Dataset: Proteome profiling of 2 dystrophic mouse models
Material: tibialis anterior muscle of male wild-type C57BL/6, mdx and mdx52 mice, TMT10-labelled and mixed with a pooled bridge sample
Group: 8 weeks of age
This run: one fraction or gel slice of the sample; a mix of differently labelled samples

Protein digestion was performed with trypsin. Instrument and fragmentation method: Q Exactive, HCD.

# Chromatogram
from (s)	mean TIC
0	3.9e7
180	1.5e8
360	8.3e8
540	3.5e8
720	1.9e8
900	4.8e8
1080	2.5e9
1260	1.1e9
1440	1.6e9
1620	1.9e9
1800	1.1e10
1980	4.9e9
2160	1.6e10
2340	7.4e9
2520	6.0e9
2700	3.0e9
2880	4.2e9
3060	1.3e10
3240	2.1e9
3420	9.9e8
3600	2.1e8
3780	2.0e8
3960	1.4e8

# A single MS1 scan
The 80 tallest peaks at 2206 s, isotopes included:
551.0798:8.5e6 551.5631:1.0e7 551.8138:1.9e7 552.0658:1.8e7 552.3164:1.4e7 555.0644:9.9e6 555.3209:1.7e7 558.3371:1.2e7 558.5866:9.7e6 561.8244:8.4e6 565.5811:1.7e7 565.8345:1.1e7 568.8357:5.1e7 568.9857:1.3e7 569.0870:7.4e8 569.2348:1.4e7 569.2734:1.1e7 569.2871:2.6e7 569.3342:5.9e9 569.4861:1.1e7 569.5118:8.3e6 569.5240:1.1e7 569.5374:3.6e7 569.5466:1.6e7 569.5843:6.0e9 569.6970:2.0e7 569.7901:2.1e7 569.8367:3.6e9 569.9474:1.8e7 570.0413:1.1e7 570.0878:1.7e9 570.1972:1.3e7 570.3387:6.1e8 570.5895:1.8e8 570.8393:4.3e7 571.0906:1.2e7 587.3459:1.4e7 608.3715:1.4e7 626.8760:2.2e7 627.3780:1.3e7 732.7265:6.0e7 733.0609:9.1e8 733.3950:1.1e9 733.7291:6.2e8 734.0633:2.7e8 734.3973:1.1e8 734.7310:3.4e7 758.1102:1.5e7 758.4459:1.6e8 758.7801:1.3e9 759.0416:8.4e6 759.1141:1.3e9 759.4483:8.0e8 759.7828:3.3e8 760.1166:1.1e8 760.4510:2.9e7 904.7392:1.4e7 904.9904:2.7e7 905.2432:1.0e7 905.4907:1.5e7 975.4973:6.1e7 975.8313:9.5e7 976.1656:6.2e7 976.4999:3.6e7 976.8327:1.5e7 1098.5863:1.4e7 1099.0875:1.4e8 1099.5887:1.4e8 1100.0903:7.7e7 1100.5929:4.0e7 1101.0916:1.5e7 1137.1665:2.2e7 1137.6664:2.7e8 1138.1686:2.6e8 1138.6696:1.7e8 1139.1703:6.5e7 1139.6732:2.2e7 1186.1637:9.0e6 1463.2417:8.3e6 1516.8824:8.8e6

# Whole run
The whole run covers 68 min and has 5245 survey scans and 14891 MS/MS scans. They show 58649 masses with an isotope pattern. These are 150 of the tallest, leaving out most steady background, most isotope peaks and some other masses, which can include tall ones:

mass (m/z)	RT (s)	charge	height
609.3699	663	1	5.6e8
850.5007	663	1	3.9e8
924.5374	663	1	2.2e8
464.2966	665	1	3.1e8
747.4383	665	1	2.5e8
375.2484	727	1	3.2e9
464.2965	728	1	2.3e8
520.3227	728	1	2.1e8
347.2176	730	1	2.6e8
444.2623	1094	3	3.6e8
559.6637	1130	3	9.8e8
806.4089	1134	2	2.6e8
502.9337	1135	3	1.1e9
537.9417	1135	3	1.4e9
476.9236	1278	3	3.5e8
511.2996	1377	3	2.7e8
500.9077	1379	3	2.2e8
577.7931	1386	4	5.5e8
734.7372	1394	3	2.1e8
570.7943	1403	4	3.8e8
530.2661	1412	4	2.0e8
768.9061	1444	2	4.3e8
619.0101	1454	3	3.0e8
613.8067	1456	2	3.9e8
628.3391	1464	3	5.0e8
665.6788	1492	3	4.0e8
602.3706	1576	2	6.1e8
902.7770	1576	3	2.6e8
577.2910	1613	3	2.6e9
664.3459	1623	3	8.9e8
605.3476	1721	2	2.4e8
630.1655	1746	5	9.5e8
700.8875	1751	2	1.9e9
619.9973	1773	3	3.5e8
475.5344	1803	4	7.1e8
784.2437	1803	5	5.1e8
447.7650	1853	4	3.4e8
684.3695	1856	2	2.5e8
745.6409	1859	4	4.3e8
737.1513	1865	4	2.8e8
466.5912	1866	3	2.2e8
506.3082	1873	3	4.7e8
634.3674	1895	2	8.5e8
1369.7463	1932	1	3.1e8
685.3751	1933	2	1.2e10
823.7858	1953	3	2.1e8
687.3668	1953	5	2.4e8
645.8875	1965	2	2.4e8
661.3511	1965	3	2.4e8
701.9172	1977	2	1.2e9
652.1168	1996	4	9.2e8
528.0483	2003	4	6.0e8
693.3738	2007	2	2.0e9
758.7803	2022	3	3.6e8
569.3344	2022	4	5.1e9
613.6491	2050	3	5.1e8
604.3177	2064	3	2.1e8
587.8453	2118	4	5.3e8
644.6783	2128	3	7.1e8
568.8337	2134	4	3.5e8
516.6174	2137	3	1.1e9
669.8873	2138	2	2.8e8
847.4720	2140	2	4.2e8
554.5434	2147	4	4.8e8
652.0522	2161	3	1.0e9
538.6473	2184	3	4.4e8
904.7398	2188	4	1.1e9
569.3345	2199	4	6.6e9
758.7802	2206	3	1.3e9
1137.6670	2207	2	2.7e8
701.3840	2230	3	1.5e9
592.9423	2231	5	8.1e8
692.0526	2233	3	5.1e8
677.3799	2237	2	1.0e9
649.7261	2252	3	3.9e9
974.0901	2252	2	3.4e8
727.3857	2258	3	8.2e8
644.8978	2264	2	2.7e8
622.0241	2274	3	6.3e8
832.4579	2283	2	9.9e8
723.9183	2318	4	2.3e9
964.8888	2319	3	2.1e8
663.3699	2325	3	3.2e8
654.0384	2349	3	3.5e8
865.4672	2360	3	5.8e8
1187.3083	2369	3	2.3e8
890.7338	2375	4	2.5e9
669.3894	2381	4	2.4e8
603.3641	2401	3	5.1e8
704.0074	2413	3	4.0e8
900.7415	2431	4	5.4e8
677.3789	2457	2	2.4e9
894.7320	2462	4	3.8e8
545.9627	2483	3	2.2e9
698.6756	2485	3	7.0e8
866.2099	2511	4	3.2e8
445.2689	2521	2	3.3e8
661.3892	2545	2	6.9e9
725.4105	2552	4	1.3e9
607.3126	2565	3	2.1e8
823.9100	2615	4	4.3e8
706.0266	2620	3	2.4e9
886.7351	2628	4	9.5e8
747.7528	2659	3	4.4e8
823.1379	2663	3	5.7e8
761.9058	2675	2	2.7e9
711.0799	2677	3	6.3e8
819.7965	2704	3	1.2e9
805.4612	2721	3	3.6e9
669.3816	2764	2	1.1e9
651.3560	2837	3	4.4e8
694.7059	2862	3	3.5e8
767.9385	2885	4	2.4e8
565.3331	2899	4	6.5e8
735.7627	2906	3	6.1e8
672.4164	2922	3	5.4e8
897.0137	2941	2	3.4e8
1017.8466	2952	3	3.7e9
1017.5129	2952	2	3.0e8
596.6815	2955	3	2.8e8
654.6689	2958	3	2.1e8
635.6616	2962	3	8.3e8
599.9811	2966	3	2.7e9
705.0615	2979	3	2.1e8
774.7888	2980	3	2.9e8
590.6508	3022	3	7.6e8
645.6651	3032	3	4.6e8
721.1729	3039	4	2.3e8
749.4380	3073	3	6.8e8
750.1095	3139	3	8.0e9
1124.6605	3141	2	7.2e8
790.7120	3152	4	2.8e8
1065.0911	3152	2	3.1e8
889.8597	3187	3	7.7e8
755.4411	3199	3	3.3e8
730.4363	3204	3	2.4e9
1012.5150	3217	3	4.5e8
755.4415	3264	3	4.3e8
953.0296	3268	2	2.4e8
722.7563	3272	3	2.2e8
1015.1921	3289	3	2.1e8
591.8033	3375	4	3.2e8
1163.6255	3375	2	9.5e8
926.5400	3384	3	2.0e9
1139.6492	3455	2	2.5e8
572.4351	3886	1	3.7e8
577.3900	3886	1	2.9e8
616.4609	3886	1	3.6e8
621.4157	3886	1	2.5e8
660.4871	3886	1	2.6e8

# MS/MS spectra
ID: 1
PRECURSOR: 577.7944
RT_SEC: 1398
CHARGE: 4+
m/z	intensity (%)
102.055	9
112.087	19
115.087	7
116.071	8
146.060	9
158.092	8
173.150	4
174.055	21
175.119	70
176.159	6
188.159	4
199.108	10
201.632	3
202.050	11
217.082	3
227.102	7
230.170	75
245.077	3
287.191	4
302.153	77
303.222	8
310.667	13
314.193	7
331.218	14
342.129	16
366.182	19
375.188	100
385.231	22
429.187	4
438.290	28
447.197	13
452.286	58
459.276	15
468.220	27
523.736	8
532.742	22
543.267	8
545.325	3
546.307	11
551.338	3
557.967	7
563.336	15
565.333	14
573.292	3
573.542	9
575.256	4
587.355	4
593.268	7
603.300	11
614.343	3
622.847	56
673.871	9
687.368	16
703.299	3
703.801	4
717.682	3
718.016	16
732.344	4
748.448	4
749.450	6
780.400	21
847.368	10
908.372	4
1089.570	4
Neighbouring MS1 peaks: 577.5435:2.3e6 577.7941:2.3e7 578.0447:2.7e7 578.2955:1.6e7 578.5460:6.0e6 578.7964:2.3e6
What each peak is: 175.119 (y1 +R) | 201.632 (y3(2+) +AR) | 310.667 (y4(2+) +W(diox)) | 375.188 (y5(2+) +E) | 468.220 (y7(2+) +AD) | 532.742 (y8(2+) +E) | 703.299 (y11(2+) +PED) | 331.218 (b1 +(tmt)-T) | 459.276 (b2 +Q) | 546.307 (b3 +S) | 452.286 (b4(2+) +K(tmt)) | 565.333 (b6(2+) +PE) | 622.847 (b7(2+) +D) | 687.368 (b8(2+) +E) | 780.400 (b10(2+) +AD) | 158.092 (y1-NH3) | 314.193 (y2-NH3) | 385.231 (y3-NH3) | 603.300 (y4-NH3) | 302.153 (y4-NH3(2+)) | 732.344 (y5-NH3) | 366.182 (y5-H2O(2+)) | 847.368 (y6-NH3) | 523.736 (y8-H2O(2+)) | 303.222 (a1) | 573.292 (prec-H2O(4+)) | 573.542 (prec-NH3(4+)) | 199.108 (internal PE-CO) | 217.082 (internal ED-CO) | 227.102 (internal PE) | 245.077 (internal ED) | 342.129 (internal PED) | 575.256 (internal EW(diox)AR) | 102.055 (immonium E) | 112.087 (immonium R-NH3) | 230.170 (intact tag) | 703.801 (y11(2+) M+1)
Matches:
  (tmt)-TQSK(tmt)PEDEADEW(diox)ARR [90%]

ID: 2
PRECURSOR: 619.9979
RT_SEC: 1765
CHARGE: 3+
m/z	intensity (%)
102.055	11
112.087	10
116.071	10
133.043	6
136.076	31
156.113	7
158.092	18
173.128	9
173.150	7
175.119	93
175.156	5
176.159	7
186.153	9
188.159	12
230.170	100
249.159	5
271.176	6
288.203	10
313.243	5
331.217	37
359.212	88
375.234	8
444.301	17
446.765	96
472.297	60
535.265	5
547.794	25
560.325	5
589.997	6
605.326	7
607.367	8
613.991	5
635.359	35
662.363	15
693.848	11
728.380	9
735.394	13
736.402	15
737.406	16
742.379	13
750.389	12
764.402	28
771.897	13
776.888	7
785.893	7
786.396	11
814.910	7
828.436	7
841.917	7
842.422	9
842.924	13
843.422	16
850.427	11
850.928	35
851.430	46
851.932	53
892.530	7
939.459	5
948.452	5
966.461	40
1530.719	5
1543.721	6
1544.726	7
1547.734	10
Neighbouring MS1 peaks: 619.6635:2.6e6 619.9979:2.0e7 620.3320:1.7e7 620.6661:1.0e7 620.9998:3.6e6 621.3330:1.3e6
What each peak is: 175.119 (y1 +R) | 288.203 (y2 +I) | 375.234 (y3 +S) | 535.265 (y4 +C(cam)) | 892.530 (y5 +K(tmt)) | 446.765 (y5(2+)) | 547.794 (y7(2+) +SD) | 693.848 (y9(2+) +YE) | 750.389 (y10(2+) +I) | 359.212 (b1 +(tmt)-E) | 472.297 (b2 +I) | 635.359 (b3 +Y) | 764.402 (b4 +E) | 851.430 (b5 +S) | 966.461 (b6 +D) | 662.363 (b7(2+) +K(tmt)) | 742.379 (b8(2+) +C(cam)) | 785.893 (b9(2+) +S) | 158.092 (y1-NH3) | 271.176 (y2-NH3) | 948.452 (b6-H2O) | 776.888 (b9-H2O(2+)) | 331.217 (a1) | 444.301 (a2) | 607.367 (a3) | 736.402 (a4) | 613.991 (prec-H2O(3+)) | 560.325 (internal SDK(tmt)) | 605.326 (internal K(tmt)C(cam)S) | 102.055 (immonium E) | 112.087 (immonium R-NH3) | 133.043 (immonium C(cam)) | 136.076 (immonium Y) | 230.170 (intact tag) | 786.396 (b9(2+) M+1)
Matches:
  (tmt)-EIYESDK(tmt)C(cam)SIR [99%]

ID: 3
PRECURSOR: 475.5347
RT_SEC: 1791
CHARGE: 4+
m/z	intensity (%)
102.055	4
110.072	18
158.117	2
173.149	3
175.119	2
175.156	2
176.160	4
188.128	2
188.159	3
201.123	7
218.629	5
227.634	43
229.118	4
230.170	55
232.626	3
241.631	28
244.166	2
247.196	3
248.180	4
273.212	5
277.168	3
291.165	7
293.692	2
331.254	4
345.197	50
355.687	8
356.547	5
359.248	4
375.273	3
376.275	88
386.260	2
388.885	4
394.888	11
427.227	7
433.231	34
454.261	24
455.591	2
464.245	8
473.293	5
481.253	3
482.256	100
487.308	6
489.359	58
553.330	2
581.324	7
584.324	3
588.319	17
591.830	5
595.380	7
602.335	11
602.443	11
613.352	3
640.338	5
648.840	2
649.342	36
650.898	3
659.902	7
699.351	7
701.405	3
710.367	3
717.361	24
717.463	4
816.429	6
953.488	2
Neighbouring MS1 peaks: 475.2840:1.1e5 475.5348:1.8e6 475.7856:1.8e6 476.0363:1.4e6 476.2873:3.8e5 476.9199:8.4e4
What each peak is: 376.275 (y1 +K(tmt)) | 489.359 (y2 +I) | 602.443 (y3 +I) | 717.463 (y4 +D) | 595.380 (y6(2+) +K(tmt)D) | 659.902 (y7(2+) +E) | 473.293 (y8(3+) +V) | 345.197 (b1 +(tmt)-D) | 482.256 (b2 +H) | 241.631 (b2(2+)) | 581.324 (b3 +V) | 291.165 (b3(2+)) | 710.367 (b4 +E) | 355.687 (b4(2+)) | 356.547 (b5(3+) +K(tmt)) | 591.830 (b6(2+) +D) | 394.888 (b6(3+)) | 649.342 (b7(2+) +D) | 433.231 (b7(3+)) | 359.248 (y1-NH3) | 650.898 (y7-H2O(2+)) | 464.245 (b2-H2O) | 232.626 (b2-H2O(2+)) | 640.338 (b7-H2O(2+)) | 454.261 (a2) | 553.330 (a3) | 201.123 (internal VE-CO) | 229.118 (internal VE) | 487.308 (internal EK(tmt)) | 584.324 (internal EK(tmt)D-H2O) | 588.319 (internal K(tmt)DD) | 602.335 (internal EK(tmt)D) | 701.405 (internal VEK(tmt)D) | 717.361 (internal EK(tmt)DD) | 102.055 (immonium E) | 110.072 (immonium H) | 230.170 (intact tag)
Matches:
  (tmt)-DHVEK(tmt)DDIIK(tmt) [99%]

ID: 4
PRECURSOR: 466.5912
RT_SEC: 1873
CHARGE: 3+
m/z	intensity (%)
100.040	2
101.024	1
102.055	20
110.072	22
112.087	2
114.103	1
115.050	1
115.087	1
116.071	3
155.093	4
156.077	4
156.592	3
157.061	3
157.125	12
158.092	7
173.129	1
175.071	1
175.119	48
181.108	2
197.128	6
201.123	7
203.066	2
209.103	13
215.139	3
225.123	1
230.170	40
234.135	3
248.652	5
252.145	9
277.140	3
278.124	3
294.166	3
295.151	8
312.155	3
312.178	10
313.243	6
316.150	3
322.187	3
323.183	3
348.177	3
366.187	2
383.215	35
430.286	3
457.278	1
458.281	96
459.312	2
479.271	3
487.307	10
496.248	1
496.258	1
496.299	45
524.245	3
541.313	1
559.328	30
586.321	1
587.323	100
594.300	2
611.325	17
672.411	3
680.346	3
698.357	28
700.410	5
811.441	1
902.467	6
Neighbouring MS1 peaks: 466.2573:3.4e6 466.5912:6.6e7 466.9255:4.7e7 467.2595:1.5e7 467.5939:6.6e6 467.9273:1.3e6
What each peak is: 175.119 (y1 +R) | 312.178 (y2 +H) | 156.592 (y2(2+)) | 383.215 (y3 +A) | 496.299 (y4 +I) | 248.652 (y4(2+)) | 611.325 (y5 +D) | 698.357 (y6 +S) | 811.441 (y7 +L) | 458.281 (b1 +(tmt)-K(succ)) | 587.323 (b2 +E) | 294.166 (b2(2+)) | 700.410 (b3 +L) | 902.467 (b5 +SD) | 158.092 (y1-NH3) | 295.151 (y2-NH3) | 366.187 (y3-NH3) | 479.271 (y4-NH3) | 594.300 (y5-NH3) | 680.346 (y6-H2O) | 430.286 (a1) | 559.328 (a2) | 672.411 (a3) | 173.129 (internal LS-CO) | 175.071 (internal SD-CO) | 181.108 (internal AH-CO) | 201.123 (internal LS) | 203.066 (internal SD) | 209.103 (internal AH) | 316.150 (internal LSD) | 322.187 (internal IAH) | 102.055 (immonium E) | 110.072 (immonium H) | 112.087 (immonium R-NH3) | 230.170 (intact tag)
Matches:
  (tmt)-K(succ)ELSDIAHR [90%]

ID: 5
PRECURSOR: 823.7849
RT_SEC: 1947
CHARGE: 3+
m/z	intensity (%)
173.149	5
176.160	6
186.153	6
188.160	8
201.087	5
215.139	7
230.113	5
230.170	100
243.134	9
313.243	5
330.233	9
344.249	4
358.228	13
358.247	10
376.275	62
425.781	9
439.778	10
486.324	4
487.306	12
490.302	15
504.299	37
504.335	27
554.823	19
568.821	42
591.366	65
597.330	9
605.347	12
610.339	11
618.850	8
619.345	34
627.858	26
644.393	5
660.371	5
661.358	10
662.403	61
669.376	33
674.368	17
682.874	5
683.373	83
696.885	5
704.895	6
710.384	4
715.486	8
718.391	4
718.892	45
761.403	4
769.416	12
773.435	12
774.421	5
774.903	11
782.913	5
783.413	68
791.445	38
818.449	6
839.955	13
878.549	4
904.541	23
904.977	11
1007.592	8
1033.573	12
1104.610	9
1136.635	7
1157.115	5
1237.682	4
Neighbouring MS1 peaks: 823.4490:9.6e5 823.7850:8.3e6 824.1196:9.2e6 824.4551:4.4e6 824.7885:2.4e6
What each peak is: 376.275 (y1 +K(tmt)) | 504.335 (y2 +Q) | 591.366 (y3 +S) | 662.403 (y4 +A) | 791.445 (y5 +E) | 1033.573 (y7 +EL) | 1104.610 (y8 +A) | 358.228 (b1 +(tmt)-Q) | 715.486 (b2 +K(tmt)) | 358.247 (b2(2+)) | 878.549 (b3 +Y) | 439.778 (b3(2+)) | 1007.592 (b4 +E) | 504.299 (b4(2+)) | 1136.635 (b5 +E) | 568.821 (b5(2+)) | 1237.682 (b6 +T) | 619.345 (b6(2+)) | 683.373 (b7(2+) +Q) | 718.892 (b8(2+) +A) | 783.413 (b9(2+) +E) | 839.955 (b10(2+) +L) | 486.324 (y2-H2O) | 487.306 (y2-NH3) | 644.393 (y4-H2O) | 773.435 (y5-H2O) | 774.421 (y5-NH3) | 610.339 (b6-H2O(2+)) | 674.368 (b7-H2O(2+)) | 710.384 (b8-NH3(2+)) | 774.903 (b9-NH3(2+)) | 330.233 (a1) | 201.087 (internal AE) | 215.139 (internal EL-CO) | 230.113 (internal TQ) | 243.134 (internal EL) | 230.170 (intact tag)
Matches:
  (tmt)-QK(tmt)YEETQAELEASQK(tmt) [99%]

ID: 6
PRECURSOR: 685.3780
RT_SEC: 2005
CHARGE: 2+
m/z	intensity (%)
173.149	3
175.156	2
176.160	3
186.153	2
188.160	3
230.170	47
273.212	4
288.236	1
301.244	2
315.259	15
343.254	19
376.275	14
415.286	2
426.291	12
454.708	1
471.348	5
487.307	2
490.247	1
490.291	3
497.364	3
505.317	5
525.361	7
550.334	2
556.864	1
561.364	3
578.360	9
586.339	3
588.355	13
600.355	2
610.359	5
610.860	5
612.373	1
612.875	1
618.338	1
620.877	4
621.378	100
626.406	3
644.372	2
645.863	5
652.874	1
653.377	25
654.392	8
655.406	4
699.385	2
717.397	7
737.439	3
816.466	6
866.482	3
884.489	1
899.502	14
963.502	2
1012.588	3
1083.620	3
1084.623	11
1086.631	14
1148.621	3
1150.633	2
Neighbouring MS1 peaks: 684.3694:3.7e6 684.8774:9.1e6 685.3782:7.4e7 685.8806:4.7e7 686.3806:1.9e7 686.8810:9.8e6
What each peak is: 376.275 (y1 +K(tmt)) | 505.317 (y2 +E) | 343.254 (b1 +(tmt)-L) | 490.291 (b2 +M(ox)) | 487.307 (y2-H2O) | 588.355 (y3-CH4SO) | 717.397 (y4-CH4SO) | 816.466 (y5-CH4SO) | 963.502 (y6-CH4SO) | 426.291 (b2-CH4SO) | 525.361 (b3-CH4SO) | 315.259 (a1) | 561.364 (a3) | 653.377 (prec-CH4SO(2+)) | 230.170 (intact tag)
Matches:
  (tmt)-LM(ox)VEM(ox)EK(tmt) [90%]

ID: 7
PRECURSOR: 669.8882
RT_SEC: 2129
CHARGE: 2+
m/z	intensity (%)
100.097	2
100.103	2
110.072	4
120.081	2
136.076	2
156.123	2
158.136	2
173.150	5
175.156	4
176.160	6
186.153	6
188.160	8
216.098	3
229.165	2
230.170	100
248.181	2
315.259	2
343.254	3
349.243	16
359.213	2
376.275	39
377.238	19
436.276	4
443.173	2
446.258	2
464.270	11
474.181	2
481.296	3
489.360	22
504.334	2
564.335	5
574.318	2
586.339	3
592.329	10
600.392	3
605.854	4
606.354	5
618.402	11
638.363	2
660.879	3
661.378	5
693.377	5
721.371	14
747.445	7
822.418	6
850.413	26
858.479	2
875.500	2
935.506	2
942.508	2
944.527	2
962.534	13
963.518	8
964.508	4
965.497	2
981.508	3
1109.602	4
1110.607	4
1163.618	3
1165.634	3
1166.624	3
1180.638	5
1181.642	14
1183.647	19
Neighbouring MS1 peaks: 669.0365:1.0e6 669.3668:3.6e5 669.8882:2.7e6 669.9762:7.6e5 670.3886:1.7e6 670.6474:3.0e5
What each peak is: 376.275 (y1 +K(tmt)) | 489.360 (y2 +I) | 618.402 (y3 +E) | 747.445 (y4 +E) | 875.500 (y5 +Q) | 962.534 (y6 +S) | 377.238 (b1 +(tmt)-F) | 464.270 (b2 +S) | 592.329 (b3 +Q) | 721.371 (b4 +E) | 850.413 (b5 +E) | 600.392 (y3-H2O) | 858.479 (y5-NH3) | 944.527 (y6-H2O) | 446.258 (b2-H2O) | 574.318 (b3-H2O) | 349.243 (a1) | 436.276 (a2) | 564.335 (a3) | 693.377 (a4) | 822.418 (a5) | 660.879 (prec-H2O(2+)) | 661.378 (prec-NH3(2+)) | 216.098 (internal SQ) | 474.181 (internal SQEE) | 120.081 (immonium F) | 230.170 (intact tag)
Matches:
  (tmt)-FSQEEIK(tmt) [98%]

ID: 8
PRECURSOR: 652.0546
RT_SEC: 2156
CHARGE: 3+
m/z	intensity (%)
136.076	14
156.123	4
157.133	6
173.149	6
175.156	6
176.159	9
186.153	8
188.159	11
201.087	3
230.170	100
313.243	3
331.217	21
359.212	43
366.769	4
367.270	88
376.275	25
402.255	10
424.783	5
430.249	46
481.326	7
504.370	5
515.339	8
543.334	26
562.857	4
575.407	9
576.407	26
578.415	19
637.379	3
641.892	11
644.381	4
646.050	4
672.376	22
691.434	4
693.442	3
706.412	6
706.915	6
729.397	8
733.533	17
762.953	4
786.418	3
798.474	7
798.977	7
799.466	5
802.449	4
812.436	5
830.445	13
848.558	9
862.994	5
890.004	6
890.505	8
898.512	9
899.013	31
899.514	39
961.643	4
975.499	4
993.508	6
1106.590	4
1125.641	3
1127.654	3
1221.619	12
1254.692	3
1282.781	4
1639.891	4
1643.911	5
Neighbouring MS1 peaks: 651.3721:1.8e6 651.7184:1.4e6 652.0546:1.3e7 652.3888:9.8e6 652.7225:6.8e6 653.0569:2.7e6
What each peak is: 376.275 (y1 +K(tmt)) | 733.533 (y2 +K(tmt)) | 367.270 (y2(2+)) | 848.558 (y3 +D) | 424.783 (y3(2+)) | 961.643 (y4 +I) | 481.326 (y4(2+)) | 562.857 (y5(2+) +Y) | 1282.781 (y7 +GT) | 641.892 (y7(2+)) | 706.412 (y8(2+) +E) | 762.953 (y9(2+) +I) | 798.474 (y10(2+) +A) | 359.212 (b1 +(tmt)-E) | 430.249 (b2 +A) | 543.334 (b3 +I) | 672.376 (b4 +E) | 729.397 (b5 +G) | 830.445 (b6 +T) | 993.508 (b7 +Y) | 1106.590 (b8 +I) | 1221.619 (b9 +D) | 812.436 (b6-H2O) | 975.499 (b7-H2O) | 331.217 (a1) | 402.255 (a2) | 515.339 (a3) | 644.381 (a4) | 802.449 (a6) | 646.050 (prec-H2O(3+)) | 136.076 (immonium Y) | 230.170 (intact tag) | 706.915 (y8(2+) M+1) | 798.977 (y10(2+) M+1)
Matches:
  (tmt)-EAIEGTYIDK(tmt)K(tmt) [99%]

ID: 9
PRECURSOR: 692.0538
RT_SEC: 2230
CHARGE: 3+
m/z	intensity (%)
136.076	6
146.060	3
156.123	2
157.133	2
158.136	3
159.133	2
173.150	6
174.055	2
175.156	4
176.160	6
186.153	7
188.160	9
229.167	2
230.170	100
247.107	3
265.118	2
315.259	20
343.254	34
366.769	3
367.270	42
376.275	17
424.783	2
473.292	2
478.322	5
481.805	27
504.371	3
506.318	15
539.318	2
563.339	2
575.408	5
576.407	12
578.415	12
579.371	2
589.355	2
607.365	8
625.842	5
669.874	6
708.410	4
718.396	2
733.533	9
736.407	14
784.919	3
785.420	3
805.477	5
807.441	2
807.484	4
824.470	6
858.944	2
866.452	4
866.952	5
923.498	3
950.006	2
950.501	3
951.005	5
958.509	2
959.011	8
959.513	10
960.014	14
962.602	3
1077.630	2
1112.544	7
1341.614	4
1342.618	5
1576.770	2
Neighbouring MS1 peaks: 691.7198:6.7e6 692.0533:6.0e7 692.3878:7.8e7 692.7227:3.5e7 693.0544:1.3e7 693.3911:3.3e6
What each peak is: 376.275 (y1 +K(tmt)) | 733.533 (y2 +K(tmt)) | 367.270 (y2(2+)) | 424.783 (y3(2+) +D) | 962.602 (y4 +N) | 481.805 (y4(2+)) | 1077.630 (y5 +D) | 539.318 (y5(2+)) | 669.874 (y7(2+) +AW(kyn)) | 784.919 (y9(2+) +TE) | 866.452 (y10(2+) +Y) | 343.254 (b1 +(tmt)-L) | 506.318 (b2 +Y) | 607.365 (b3 +T) | 736.407 (b4 +E) | 807.441 (b5 +A) | 1112.544 (b7 +W(kyn)D) | 1341.614 (b9 +ND) | 473.292 (y4-NH3(2+)) | 625.842 (y6-NH3(2+)) | 589.355 (b3-H2O) | 718.396 (b4-H2O) | 315.259 (a1) | 478.322 (a2) | 579.371 (a3) | 708.410 (a4) | 247.107 (internal YT-H2O) | 265.118 (internal YT) | 136.076 (immonium Y) | 230.170 (intact tag) | 785.420 (y9(2+) M+1) | 866.952 (y10(2+) M+1) | 1342.618 (b9 M+1)
Matches:
  (tmt)-LYTEAW(kyn)DNDK(tmt)K(tmt) [90%]

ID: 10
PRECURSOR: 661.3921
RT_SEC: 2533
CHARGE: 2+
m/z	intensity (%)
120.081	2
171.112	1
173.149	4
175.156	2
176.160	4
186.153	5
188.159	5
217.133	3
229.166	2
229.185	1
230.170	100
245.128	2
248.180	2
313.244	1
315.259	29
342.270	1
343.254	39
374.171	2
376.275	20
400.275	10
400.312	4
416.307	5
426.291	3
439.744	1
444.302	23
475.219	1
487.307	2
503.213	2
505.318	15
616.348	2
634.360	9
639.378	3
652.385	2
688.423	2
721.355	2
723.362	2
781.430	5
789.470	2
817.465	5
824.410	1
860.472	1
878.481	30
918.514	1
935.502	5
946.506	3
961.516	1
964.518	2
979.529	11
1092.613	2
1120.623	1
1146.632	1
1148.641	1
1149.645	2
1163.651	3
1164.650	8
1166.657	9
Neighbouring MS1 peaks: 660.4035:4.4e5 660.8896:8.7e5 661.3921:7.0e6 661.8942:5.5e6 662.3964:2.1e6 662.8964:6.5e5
What each peak is: 376.275 (y1 +K(tmt)) | 505.318 (y2 +E) | 634.360 (y3 +E) | 781.430 (y4 +F) | 878.481 (y5 +P) | 439.744 (y5(2+)) | 979.529 (y6 +T) | 343.254 (b1 +(tmt)-I) | 444.302 (b2 +T) | 688.423 (b4 +PF) | 817.465 (b5 +E) | 946.506 (b6 +E) | 487.307 (y2-H2O) | 616.348 (y3-H2O) | 860.472 (y5-H2O) | 961.516 (y6-H2O) | 426.291 (b2-H2O) | 315.259 (a1) | 416.307 (a2) | 789.470 (a5) | 918.514 (a6) | 652.385 (prec-H2O(2+)) | 217.133 (internal PF-CO) | 245.128 (internal PF) | 374.171 (internal PFE) | 475.219 (internal TPFE) | 503.213 (internal PFEE) | 120.081 (immonium F) | 230.170 (intact tag)
Matches:
  (tmt)-ITPFEEK(tmt) [99%]

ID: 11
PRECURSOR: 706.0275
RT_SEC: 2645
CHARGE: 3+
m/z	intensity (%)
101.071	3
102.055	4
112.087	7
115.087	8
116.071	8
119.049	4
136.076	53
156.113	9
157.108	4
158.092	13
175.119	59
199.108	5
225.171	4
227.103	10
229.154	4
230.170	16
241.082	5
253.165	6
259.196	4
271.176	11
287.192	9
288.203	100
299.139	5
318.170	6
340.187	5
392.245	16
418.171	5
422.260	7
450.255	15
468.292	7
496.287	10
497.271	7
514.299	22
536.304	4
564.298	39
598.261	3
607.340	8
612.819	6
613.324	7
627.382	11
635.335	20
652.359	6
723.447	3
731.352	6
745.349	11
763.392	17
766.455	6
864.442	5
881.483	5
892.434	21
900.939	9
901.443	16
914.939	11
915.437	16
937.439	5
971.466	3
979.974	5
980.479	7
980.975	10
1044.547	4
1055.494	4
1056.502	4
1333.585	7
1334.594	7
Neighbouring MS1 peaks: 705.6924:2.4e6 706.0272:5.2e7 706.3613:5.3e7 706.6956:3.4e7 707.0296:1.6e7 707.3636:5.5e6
What each peak is: 175.119 (y1 +R) | 288.203 (y2 +L) | 514.299 (y4 +PE) | 627.382 (y5 +I) | 392.245 (y6(2+) +R) | 612.819 (y9(2+) +YYD) | 915.437 (y14(2+)) | 287.192 (b1 +(tmt)-G) | 450.255 (b2 +Y) | 564.298 (b3 +N) | 635.335 (b4 +A) | 763.392 (b5 +Q) | 892.434 (b6 +E) | 1055.494 (b7 +Y) | 1333.585 (b9 +YD) | 745.349 (b10(2+) +R) | 914.939 (b13(2+) +IPE) | 157.108 (y1-H2O) | 158.092 (y1-NH3) | 271.176 (y2-NH3) | 496.287 (y4-H2O) | 497.271 (y4-NH3) | 766.455 (y6-NH3) | 881.483 (y7-NH3) | 1044.547 (y8-NH3) | 259.196 (a1) | 422.260 (a2) | 536.304 (a3) | 607.340 (a4) | 864.442 (a6) | 199.108 (internal PE-CO) | 227.103 (internal PE) | 340.187 (internal IPE) | 598.261 (internal YYDR) | 101.071 (immonium Q) | 102.055 (immonium E) | 112.087 (immonium R-NH3) | 136.076 (immonium Y) | 230.170 (intact tag) | 613.324 (y9(2+) M+1) | 1056.502 (b7 M+1) | 1334.594 (b9 M+1)
Matches:
  (tmt)-GYNAQEYYDRIPELR [99%]

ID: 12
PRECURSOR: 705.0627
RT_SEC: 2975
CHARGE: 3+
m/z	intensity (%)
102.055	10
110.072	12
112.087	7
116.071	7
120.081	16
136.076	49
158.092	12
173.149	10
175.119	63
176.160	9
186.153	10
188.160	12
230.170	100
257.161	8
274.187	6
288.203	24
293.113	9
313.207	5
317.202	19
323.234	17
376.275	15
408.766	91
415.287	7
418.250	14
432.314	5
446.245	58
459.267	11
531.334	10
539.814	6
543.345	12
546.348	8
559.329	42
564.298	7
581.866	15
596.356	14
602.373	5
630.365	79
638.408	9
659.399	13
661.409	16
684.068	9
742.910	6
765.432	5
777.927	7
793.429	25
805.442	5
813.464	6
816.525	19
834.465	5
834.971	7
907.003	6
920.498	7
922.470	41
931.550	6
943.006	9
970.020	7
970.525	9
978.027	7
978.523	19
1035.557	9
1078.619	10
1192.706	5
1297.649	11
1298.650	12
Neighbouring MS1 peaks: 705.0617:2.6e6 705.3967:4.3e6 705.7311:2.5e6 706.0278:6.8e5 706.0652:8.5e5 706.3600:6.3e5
What each peak is: 175.119 (y1 +R) | 274.187 (y2 +V) | 459.267 (y4 +GQ) | 816.525 (y5 +K(tmt)) | 408.766 (y5(2+)) | 931.550 (y6 +D) | 1078.619 (y7 +F) | 539.814 (y7(2+)) | 596.356 (y8(2+) +I) | 777.927 (y11(2+) +AYE) | 834.465 (y12(2+) +L) | 317.202 (b1 +(tmt)-S) | 446.245 (b2 +E) | 559.329 (b3 +L) | 630.365 (b4 +A) | 793.429 (b5 +Y) | 922.470 (b6 +E) | 1035.557 (b7 +I) | 1297.649 (b9 +FD) | 920.498 (b12(2+) +K(tmt)GQ) | 158.092 (y1-NH3) | 257.161 (y2-NH3) | 418.250 (a2) | 531.334 (a3) | 602.373 (a4) | 765.432 (a5) | 293.113 (internal YE) | 415.287 (internal K(tmt)G) | 543.345 (internal K(tmt)GQ) | 102.055 (immonium E) | 112.087 (immonium R-NH3) | 120.081 (immonium F) | 136.076 (immonium Y) | 230.170 (intact tag) | 834.971 (y12(2+) M+1) | 1298.650 (b9 M+1)
Matches:
  (tmt)-SELAYEIFDK(tmt)GQVR [99%]

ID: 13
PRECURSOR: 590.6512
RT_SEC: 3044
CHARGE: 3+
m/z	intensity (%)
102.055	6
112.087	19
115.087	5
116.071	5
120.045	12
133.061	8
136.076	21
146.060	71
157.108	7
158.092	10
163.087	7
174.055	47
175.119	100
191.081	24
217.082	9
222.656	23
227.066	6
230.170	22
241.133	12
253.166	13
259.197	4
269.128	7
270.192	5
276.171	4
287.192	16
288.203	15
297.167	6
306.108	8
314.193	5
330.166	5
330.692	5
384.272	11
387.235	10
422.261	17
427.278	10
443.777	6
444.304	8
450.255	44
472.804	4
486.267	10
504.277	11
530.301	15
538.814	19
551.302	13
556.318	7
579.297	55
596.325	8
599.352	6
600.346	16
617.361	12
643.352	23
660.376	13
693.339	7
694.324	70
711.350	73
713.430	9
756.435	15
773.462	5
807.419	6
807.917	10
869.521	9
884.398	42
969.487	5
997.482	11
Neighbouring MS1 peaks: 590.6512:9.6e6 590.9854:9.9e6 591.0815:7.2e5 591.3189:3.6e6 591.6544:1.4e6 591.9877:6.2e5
What each peak is: 175.119 (y1 +R) | 444.304 (y3 +IR) | 222.656 (y3(2+)) | 660.376 (y5 +SE) | 330.692 (y5(2+)) | 773.462 (y6 +L) | 387.235 (y6(2+)) | 443.777 (y7(2+) +L) | 538.814 (y8(2+) +W(kyn)) | 596.325 (y9(2+) +D) | 287.192 (b1 +(tmt)-G) | 450.255 (b2 +Y) | 579.297 (b3 +E) | 694.324 (b4 +D) | 884.398 (b5 +W(kyn)) | 997.482 (b6 +L) | 157.108 (y1-H2O) | 158.092 (y1-NH3) | 314.193 (y2-NH3) | 427.278 (y3-NH3) | 556.318 (y4-NH3) | 643.352 (y5-NH3) | 756.435 (y6-NH3) | 869.521 (y7-NH3) | 530.301 (y8-NH3(2+)) | 259.197 (a1) | 422.261 (a2) | 551.302 (a3) | 969.487 (a6) | 217.082 (internal SE) | 270.192 (internal IR) | 306.108 (internal DW(kyn)) | 330.166 (internal LSE) | 486.267 (internal SEIR) | 102.055 (immonium E) | 112.087 (immonium R-NH3) | 136.076 (immonium Y) | 230.170 (intact tag)
Matches:
  (tmt)-GYEDW(kyn)LLSEIRR [90%]

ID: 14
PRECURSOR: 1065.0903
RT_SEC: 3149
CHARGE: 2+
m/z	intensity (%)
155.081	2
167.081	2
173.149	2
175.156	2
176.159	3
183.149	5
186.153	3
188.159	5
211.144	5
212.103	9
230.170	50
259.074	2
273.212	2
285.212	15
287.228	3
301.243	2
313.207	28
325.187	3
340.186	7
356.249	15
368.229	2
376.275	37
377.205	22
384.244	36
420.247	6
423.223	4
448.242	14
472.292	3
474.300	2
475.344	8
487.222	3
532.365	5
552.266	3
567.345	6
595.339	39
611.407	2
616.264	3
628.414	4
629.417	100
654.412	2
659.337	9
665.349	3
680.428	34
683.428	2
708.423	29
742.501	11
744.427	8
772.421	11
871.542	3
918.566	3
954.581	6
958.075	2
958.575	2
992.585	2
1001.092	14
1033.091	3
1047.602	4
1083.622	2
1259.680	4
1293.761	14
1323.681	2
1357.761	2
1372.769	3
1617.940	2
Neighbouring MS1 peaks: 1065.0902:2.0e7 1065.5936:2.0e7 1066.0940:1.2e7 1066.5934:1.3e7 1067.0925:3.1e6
What each peak is: 376.275 (y1 +K(tmt)) | 475.344 (y2 +V) | 532.365 (y3 +G) | 629.417 (y4 +P) | 742.501 (y5 +L) | 871.542 (y6 +E) | 1357.761 (y10) | 377.205 (b1 +(tmt)-M(ox)) | 448.242 (b2 +A) | 659.337 (b4 +PN) | 772.421 (b5 +I) | 611.407 (y4-H2O) | 954.581 (y7-CH4SO) | 1083.622 (y8-CH4SO) | 1293.761 (y10-CH4SO) | 1617.940 (y13-CH4SO) | 384.244 (b2-CH4SO) | 595.339 (b4-CH4SO) | 708.423 (b5-CH4SO) | 1047.602 (b8-CH4SO) | 1323.681 (b10-CH4SO) | 420.247 (a2) | 744.427 (a5) | 1033.091 (prec-CH4SO(2+)) | 325.187 (internal PNI) | 340.186 (internal PLE) | 487.222 (internal PLEM(ox)) | 616.264 (internal PLEM(ox)E) | 230.170 (intact tag)
Matches:
  (tmt)-M(ox)APNIPLEM(ox)ELPGVK(tmt) [99%]

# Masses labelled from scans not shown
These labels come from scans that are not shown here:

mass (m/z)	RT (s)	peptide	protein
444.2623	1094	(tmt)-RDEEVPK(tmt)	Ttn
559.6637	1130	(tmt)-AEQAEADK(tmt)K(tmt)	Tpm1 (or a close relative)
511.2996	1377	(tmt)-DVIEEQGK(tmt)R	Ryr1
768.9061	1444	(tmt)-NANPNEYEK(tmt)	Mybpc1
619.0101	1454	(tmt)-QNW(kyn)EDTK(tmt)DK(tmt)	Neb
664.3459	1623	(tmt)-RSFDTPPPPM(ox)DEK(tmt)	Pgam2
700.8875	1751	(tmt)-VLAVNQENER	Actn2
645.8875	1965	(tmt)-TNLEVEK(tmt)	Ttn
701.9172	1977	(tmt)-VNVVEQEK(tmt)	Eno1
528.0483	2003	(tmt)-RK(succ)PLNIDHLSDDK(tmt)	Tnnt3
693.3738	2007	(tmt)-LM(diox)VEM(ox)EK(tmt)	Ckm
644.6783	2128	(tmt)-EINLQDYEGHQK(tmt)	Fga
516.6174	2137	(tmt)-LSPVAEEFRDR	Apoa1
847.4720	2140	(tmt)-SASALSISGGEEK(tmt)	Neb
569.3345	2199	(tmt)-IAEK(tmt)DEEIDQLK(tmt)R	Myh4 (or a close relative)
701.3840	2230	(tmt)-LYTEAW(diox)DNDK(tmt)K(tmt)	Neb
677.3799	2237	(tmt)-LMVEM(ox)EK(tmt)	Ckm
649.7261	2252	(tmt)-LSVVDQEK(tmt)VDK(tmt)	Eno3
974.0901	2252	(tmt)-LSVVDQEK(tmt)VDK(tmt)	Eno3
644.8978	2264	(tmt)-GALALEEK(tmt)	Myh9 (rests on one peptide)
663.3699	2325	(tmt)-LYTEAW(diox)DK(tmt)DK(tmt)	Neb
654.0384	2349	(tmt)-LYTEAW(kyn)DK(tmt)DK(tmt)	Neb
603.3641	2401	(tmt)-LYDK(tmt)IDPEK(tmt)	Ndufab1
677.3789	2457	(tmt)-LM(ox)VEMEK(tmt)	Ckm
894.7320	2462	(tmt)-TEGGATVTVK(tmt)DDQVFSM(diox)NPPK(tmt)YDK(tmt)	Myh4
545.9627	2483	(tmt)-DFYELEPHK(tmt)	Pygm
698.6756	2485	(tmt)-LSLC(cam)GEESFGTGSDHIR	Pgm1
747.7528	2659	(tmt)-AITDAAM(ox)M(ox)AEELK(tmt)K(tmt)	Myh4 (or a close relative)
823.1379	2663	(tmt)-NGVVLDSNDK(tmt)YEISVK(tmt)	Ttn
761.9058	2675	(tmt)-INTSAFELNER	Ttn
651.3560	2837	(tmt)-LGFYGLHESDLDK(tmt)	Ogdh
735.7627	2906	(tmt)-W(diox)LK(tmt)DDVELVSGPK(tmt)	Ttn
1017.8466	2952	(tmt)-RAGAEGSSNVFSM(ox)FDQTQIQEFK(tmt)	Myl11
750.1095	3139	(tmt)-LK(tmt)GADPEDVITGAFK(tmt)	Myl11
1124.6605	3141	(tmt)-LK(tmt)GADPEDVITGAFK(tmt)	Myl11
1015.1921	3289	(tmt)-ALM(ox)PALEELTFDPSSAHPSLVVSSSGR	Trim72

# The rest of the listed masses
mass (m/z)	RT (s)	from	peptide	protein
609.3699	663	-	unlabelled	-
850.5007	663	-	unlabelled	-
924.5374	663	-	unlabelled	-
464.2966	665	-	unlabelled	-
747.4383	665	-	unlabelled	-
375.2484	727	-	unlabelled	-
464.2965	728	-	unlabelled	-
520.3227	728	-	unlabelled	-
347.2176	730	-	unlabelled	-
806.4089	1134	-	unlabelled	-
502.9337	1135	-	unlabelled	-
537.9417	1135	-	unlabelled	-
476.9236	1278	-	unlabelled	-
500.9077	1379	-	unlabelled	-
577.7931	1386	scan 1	(tmt)-TQSK(tmt)PEDEADEW(diox)ARR	Ldb3
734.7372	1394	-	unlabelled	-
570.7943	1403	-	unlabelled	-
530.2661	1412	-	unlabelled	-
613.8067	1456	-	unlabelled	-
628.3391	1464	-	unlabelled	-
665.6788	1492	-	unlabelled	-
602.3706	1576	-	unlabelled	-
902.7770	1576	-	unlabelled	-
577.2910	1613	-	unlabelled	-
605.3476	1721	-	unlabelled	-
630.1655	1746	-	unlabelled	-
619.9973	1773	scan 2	(tmt)-EIYESDK(tmt)C(cam)SIR	Ttn
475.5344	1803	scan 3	(tmt)-DHVEK(tmt)DDIIK(tmt)	Klhl41
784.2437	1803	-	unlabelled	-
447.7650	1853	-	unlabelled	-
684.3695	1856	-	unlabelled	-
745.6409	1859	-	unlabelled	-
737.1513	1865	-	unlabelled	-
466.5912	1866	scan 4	(tmt)-K(succ)ELSDIAHR	Aldoa
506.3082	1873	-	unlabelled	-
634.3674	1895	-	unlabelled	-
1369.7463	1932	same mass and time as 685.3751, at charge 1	(tmt)-LM(ox)VEM(ox)EK(tmt)	Ckm
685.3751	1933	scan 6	(tmt)-LM(ox)VEM(ox)EK(tmt)	Ckm
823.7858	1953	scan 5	(tmt)-QK(tmt)YEETQAELEASQK(tmt)	Myh4
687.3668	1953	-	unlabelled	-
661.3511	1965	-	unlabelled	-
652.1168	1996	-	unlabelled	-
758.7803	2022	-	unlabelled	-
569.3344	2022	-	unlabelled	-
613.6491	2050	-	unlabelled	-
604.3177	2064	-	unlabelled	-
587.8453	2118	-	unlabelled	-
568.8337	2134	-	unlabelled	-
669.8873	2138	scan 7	(tmt)-FSQEEIK(tmt)	Myl11 (or a close relative)
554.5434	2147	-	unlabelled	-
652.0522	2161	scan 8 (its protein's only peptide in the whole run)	(tmt)-EAIEGTYIDK(tmt)K(tmt)	Rps11 (rests on one peptide)
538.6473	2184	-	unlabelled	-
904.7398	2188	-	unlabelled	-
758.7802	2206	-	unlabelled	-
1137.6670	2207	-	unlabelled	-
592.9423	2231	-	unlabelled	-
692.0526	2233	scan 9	(tmt)-LYTEAW(kyn)DNDK(tmt)K(tmt)	Neb
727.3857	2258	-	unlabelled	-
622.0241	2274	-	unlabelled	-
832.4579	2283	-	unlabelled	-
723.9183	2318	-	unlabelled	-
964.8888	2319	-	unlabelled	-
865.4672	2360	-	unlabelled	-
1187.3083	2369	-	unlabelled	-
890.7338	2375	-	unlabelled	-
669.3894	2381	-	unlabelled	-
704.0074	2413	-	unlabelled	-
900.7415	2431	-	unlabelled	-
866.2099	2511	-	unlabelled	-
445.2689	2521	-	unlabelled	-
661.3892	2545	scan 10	(tmt)-ITPFEEK(tmt)	Mdh2
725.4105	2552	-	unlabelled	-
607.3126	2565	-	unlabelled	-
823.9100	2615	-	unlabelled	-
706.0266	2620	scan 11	(tmt)-GYNAQEYYDRIPELR	Pygm
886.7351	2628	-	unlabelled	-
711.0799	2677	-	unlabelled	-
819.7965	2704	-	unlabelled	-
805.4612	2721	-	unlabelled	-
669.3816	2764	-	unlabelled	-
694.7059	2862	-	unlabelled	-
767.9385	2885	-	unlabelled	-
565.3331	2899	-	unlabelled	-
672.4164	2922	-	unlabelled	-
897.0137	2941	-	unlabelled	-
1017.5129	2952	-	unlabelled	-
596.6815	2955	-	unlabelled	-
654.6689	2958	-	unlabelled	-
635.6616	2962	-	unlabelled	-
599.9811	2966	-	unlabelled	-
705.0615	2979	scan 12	(tmt)-SELAYEIFDK(tmt)GQVR	Myom2
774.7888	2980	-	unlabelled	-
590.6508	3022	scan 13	(tmt)-GYEDW(kyn)LLSEIRR	Actn3
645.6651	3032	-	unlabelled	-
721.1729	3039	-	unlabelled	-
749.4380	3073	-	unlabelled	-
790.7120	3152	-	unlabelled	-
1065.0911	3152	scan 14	(tmt)-M(ox)APNIPLEM(ox)ELPGVK(tmt)	Pdlim3
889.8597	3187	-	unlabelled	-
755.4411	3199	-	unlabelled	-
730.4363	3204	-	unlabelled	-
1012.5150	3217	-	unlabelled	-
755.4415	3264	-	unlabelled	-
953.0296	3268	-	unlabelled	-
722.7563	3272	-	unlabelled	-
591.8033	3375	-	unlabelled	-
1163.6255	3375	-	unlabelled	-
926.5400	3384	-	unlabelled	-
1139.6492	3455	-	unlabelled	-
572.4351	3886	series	probably a PEG-type polymer or detergent, in a series 44.026 Da apart in neutral mass	-
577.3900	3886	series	probably a PEG-type polymer or detergent, in a series 44.026 Da apart in neutral mass	-
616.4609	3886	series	probably a PEG-type polymer or detergent, in a series 44.026 Da apart in neutral mass	-
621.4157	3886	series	probably a PEG-type polymer or detergent, in a series 44.026 Da apart in neutral mass	-
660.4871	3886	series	probably a PEG-type polymer or detergent, in a series 44.026 Da apart in neutral mass	-

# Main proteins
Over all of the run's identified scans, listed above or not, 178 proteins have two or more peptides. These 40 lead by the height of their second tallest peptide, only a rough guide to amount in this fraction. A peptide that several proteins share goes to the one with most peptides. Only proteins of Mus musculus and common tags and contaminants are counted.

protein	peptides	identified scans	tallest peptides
Myosin regulatory light chain 11 (Myl11, P97457)	15	37	8.0e9 3.7e9 2.8e8
Glycogen phosphorylase, muscle form (Pygm, Q9WUB3)	19	33	2.4e9 2.2e9 2.6e7
Titin (Ttn, A2ASS6)	183	227	2.7e9 6.1e8 5.7e8
Myosin-4 (Myh4, Q5SX39)	87	153	6.6e9 4.4e8 3.8e8
Nebulin (Neb, A0A571BF58)	60	97	1.5e9 4.2e8 3.5e8
Tropomyosin alpha-1 chain (Tpm1, P58771)	30	44	9.8e8 2.0e8 1.6e8
Creatine kinase M-type (Ckm, P07310)	13	26	1.2e10 1.9e8 1.4e8
Alpha-actinin-3 (Actn3, O88990)	21	36	7.6e8 1.4e8 6.7e7
Myosin light chain 1/3, skeletal muscle isoform (Myl1, P05977)	11	40	7.2e9 1.2e8 1.9e7
Actin, alpha skeletal muscle (Acta1, P68134) (or a close relative)	15	25	1.3e8 1.1e8 1.0e8
Fructose-bisphosphate aldolase A (Aldoa, P05064)	10	13	2.2e8 9.5e7 8.9e7
Obscurin (Obscn, A2AAJ9)	10	13	9.3e7 6.5e7 8.3e6
Alpha-actinin-2 (Actn2, Q9JI91)	9	17	1.9e9 5.9e7 3.1e7
Myomesin 2 (Myom2, Q14BI5)	13	16	2.1e8 5.9e7 2.0e7
Myosin-binding protein C, fast-type (Mybpc2, Q5XKE0)	13	18	1.1e8 5.8e7 1.4e7
Laminin subunit beta-1 (Lamb1, P02469)	5	9	5.8e7 5.8e7 6.2e6
Myosin-1 (Myh1, Q5SX40)	30	46	8.2e7 5.6e7 4.9e7
Pyruvate kinase PKM (Pkm, P52480)	10	11	2.0e8 5.2e7 9.5e6
Apolipoprotein E (Apoe, P08226)	2	4	5.7e7 5.2e7
Beta-enolase (Eno3, P21550)	8	13	3.9e9 4.9e7 3.2e7
Sarcoplasmic/endoplasmic reticulum calcium ATPase 1 (Atp2a1, Q8R429)	15	17	7.1e7 4.8e7 3.8e7
Fibrinogen alpha chain (Fga, E9PV24)	2	4	7.1e8 4.8e7
Ryanodine receptor 1 (Ryr1, E9PZQ0)	7	10	2.7e8 4.2e7 6.4e6
26S proteasome non-ATPase regulatory subunit 6 (Psmd6, Q99JI4)	2	3	5.3e7 4.1e7
Tropomyosin beta chain (Tpm2, P58774)	12	18	1.1e8 3.8e7 3.4e7
Kelch-like protein 41 (Klhl41, A2AUC9)	3	8	7.1e8 3.7e7 5.9e6
Isocitrate dehydrogenase [NAD] subunit alpha, mitochondrial (Idh3a, Q9D6R2)	4	6	1.1e8 3.6e7 7.1e6
PDZ and LIM domain protein 3 (Pdlim3, A0A1B0GSX6)	2	5	3.1e8 3.3e7
Parvalbumin alpha (Pvalb, P32848)	4	7	1.8e8 3.2e7 1.6e7
Spectrin beta chain, non-erythrocytic 1 (Sptbn1, Q62261)	3	3	4.0e7 3.2e7 1.8e6
Myomesin-1 (Myom1, Q62234)	10	10	3.8e7 3.1e7 2.8e7
Plectin (Plec, Q9QXS1)	12	16	2.8e7 2.6e7 2.5e7
Albumin (Alb, P07724)	8	8	5.1e7 2.2e7 1.8e7
Unconventional myosin-XVIIIa (Myo18a, A0A4Y5WWJ7)	2	3	4.7e7 2.2e7
Myosin-binding protein C, slow-type (Mybpc1, Q6P6L5)	8	9	4.3e8 1.9e7 1.1e7
2-oxoglutarate dehydrogenase complex component E1 (Ogdh, Q60597)	4	4	4.4e8 1.8e7 7.5e5
Troponin T, fast skeletal muscle (Tnnt3, Q9QZ47)	7	9	6.0e8 1.7e7 1.3e7
Vesicle-associated membrane protein-associated protein B (Vapb, Q9QY76)	3	3	1.7e7 1.7e7 1.1e6
Methylmalonate-semialdehyde/malonate-semialdehyde dehydrogenase [acylating], mitochondrial (Aldh6a1, Q9EQ20)	2	3	1.4e8 1.7e7
Glyceraldehyde-3-phosphate dehydrogenase (Gapdh, P16858)	6	8	1.5e7 1.5e7 9.7e6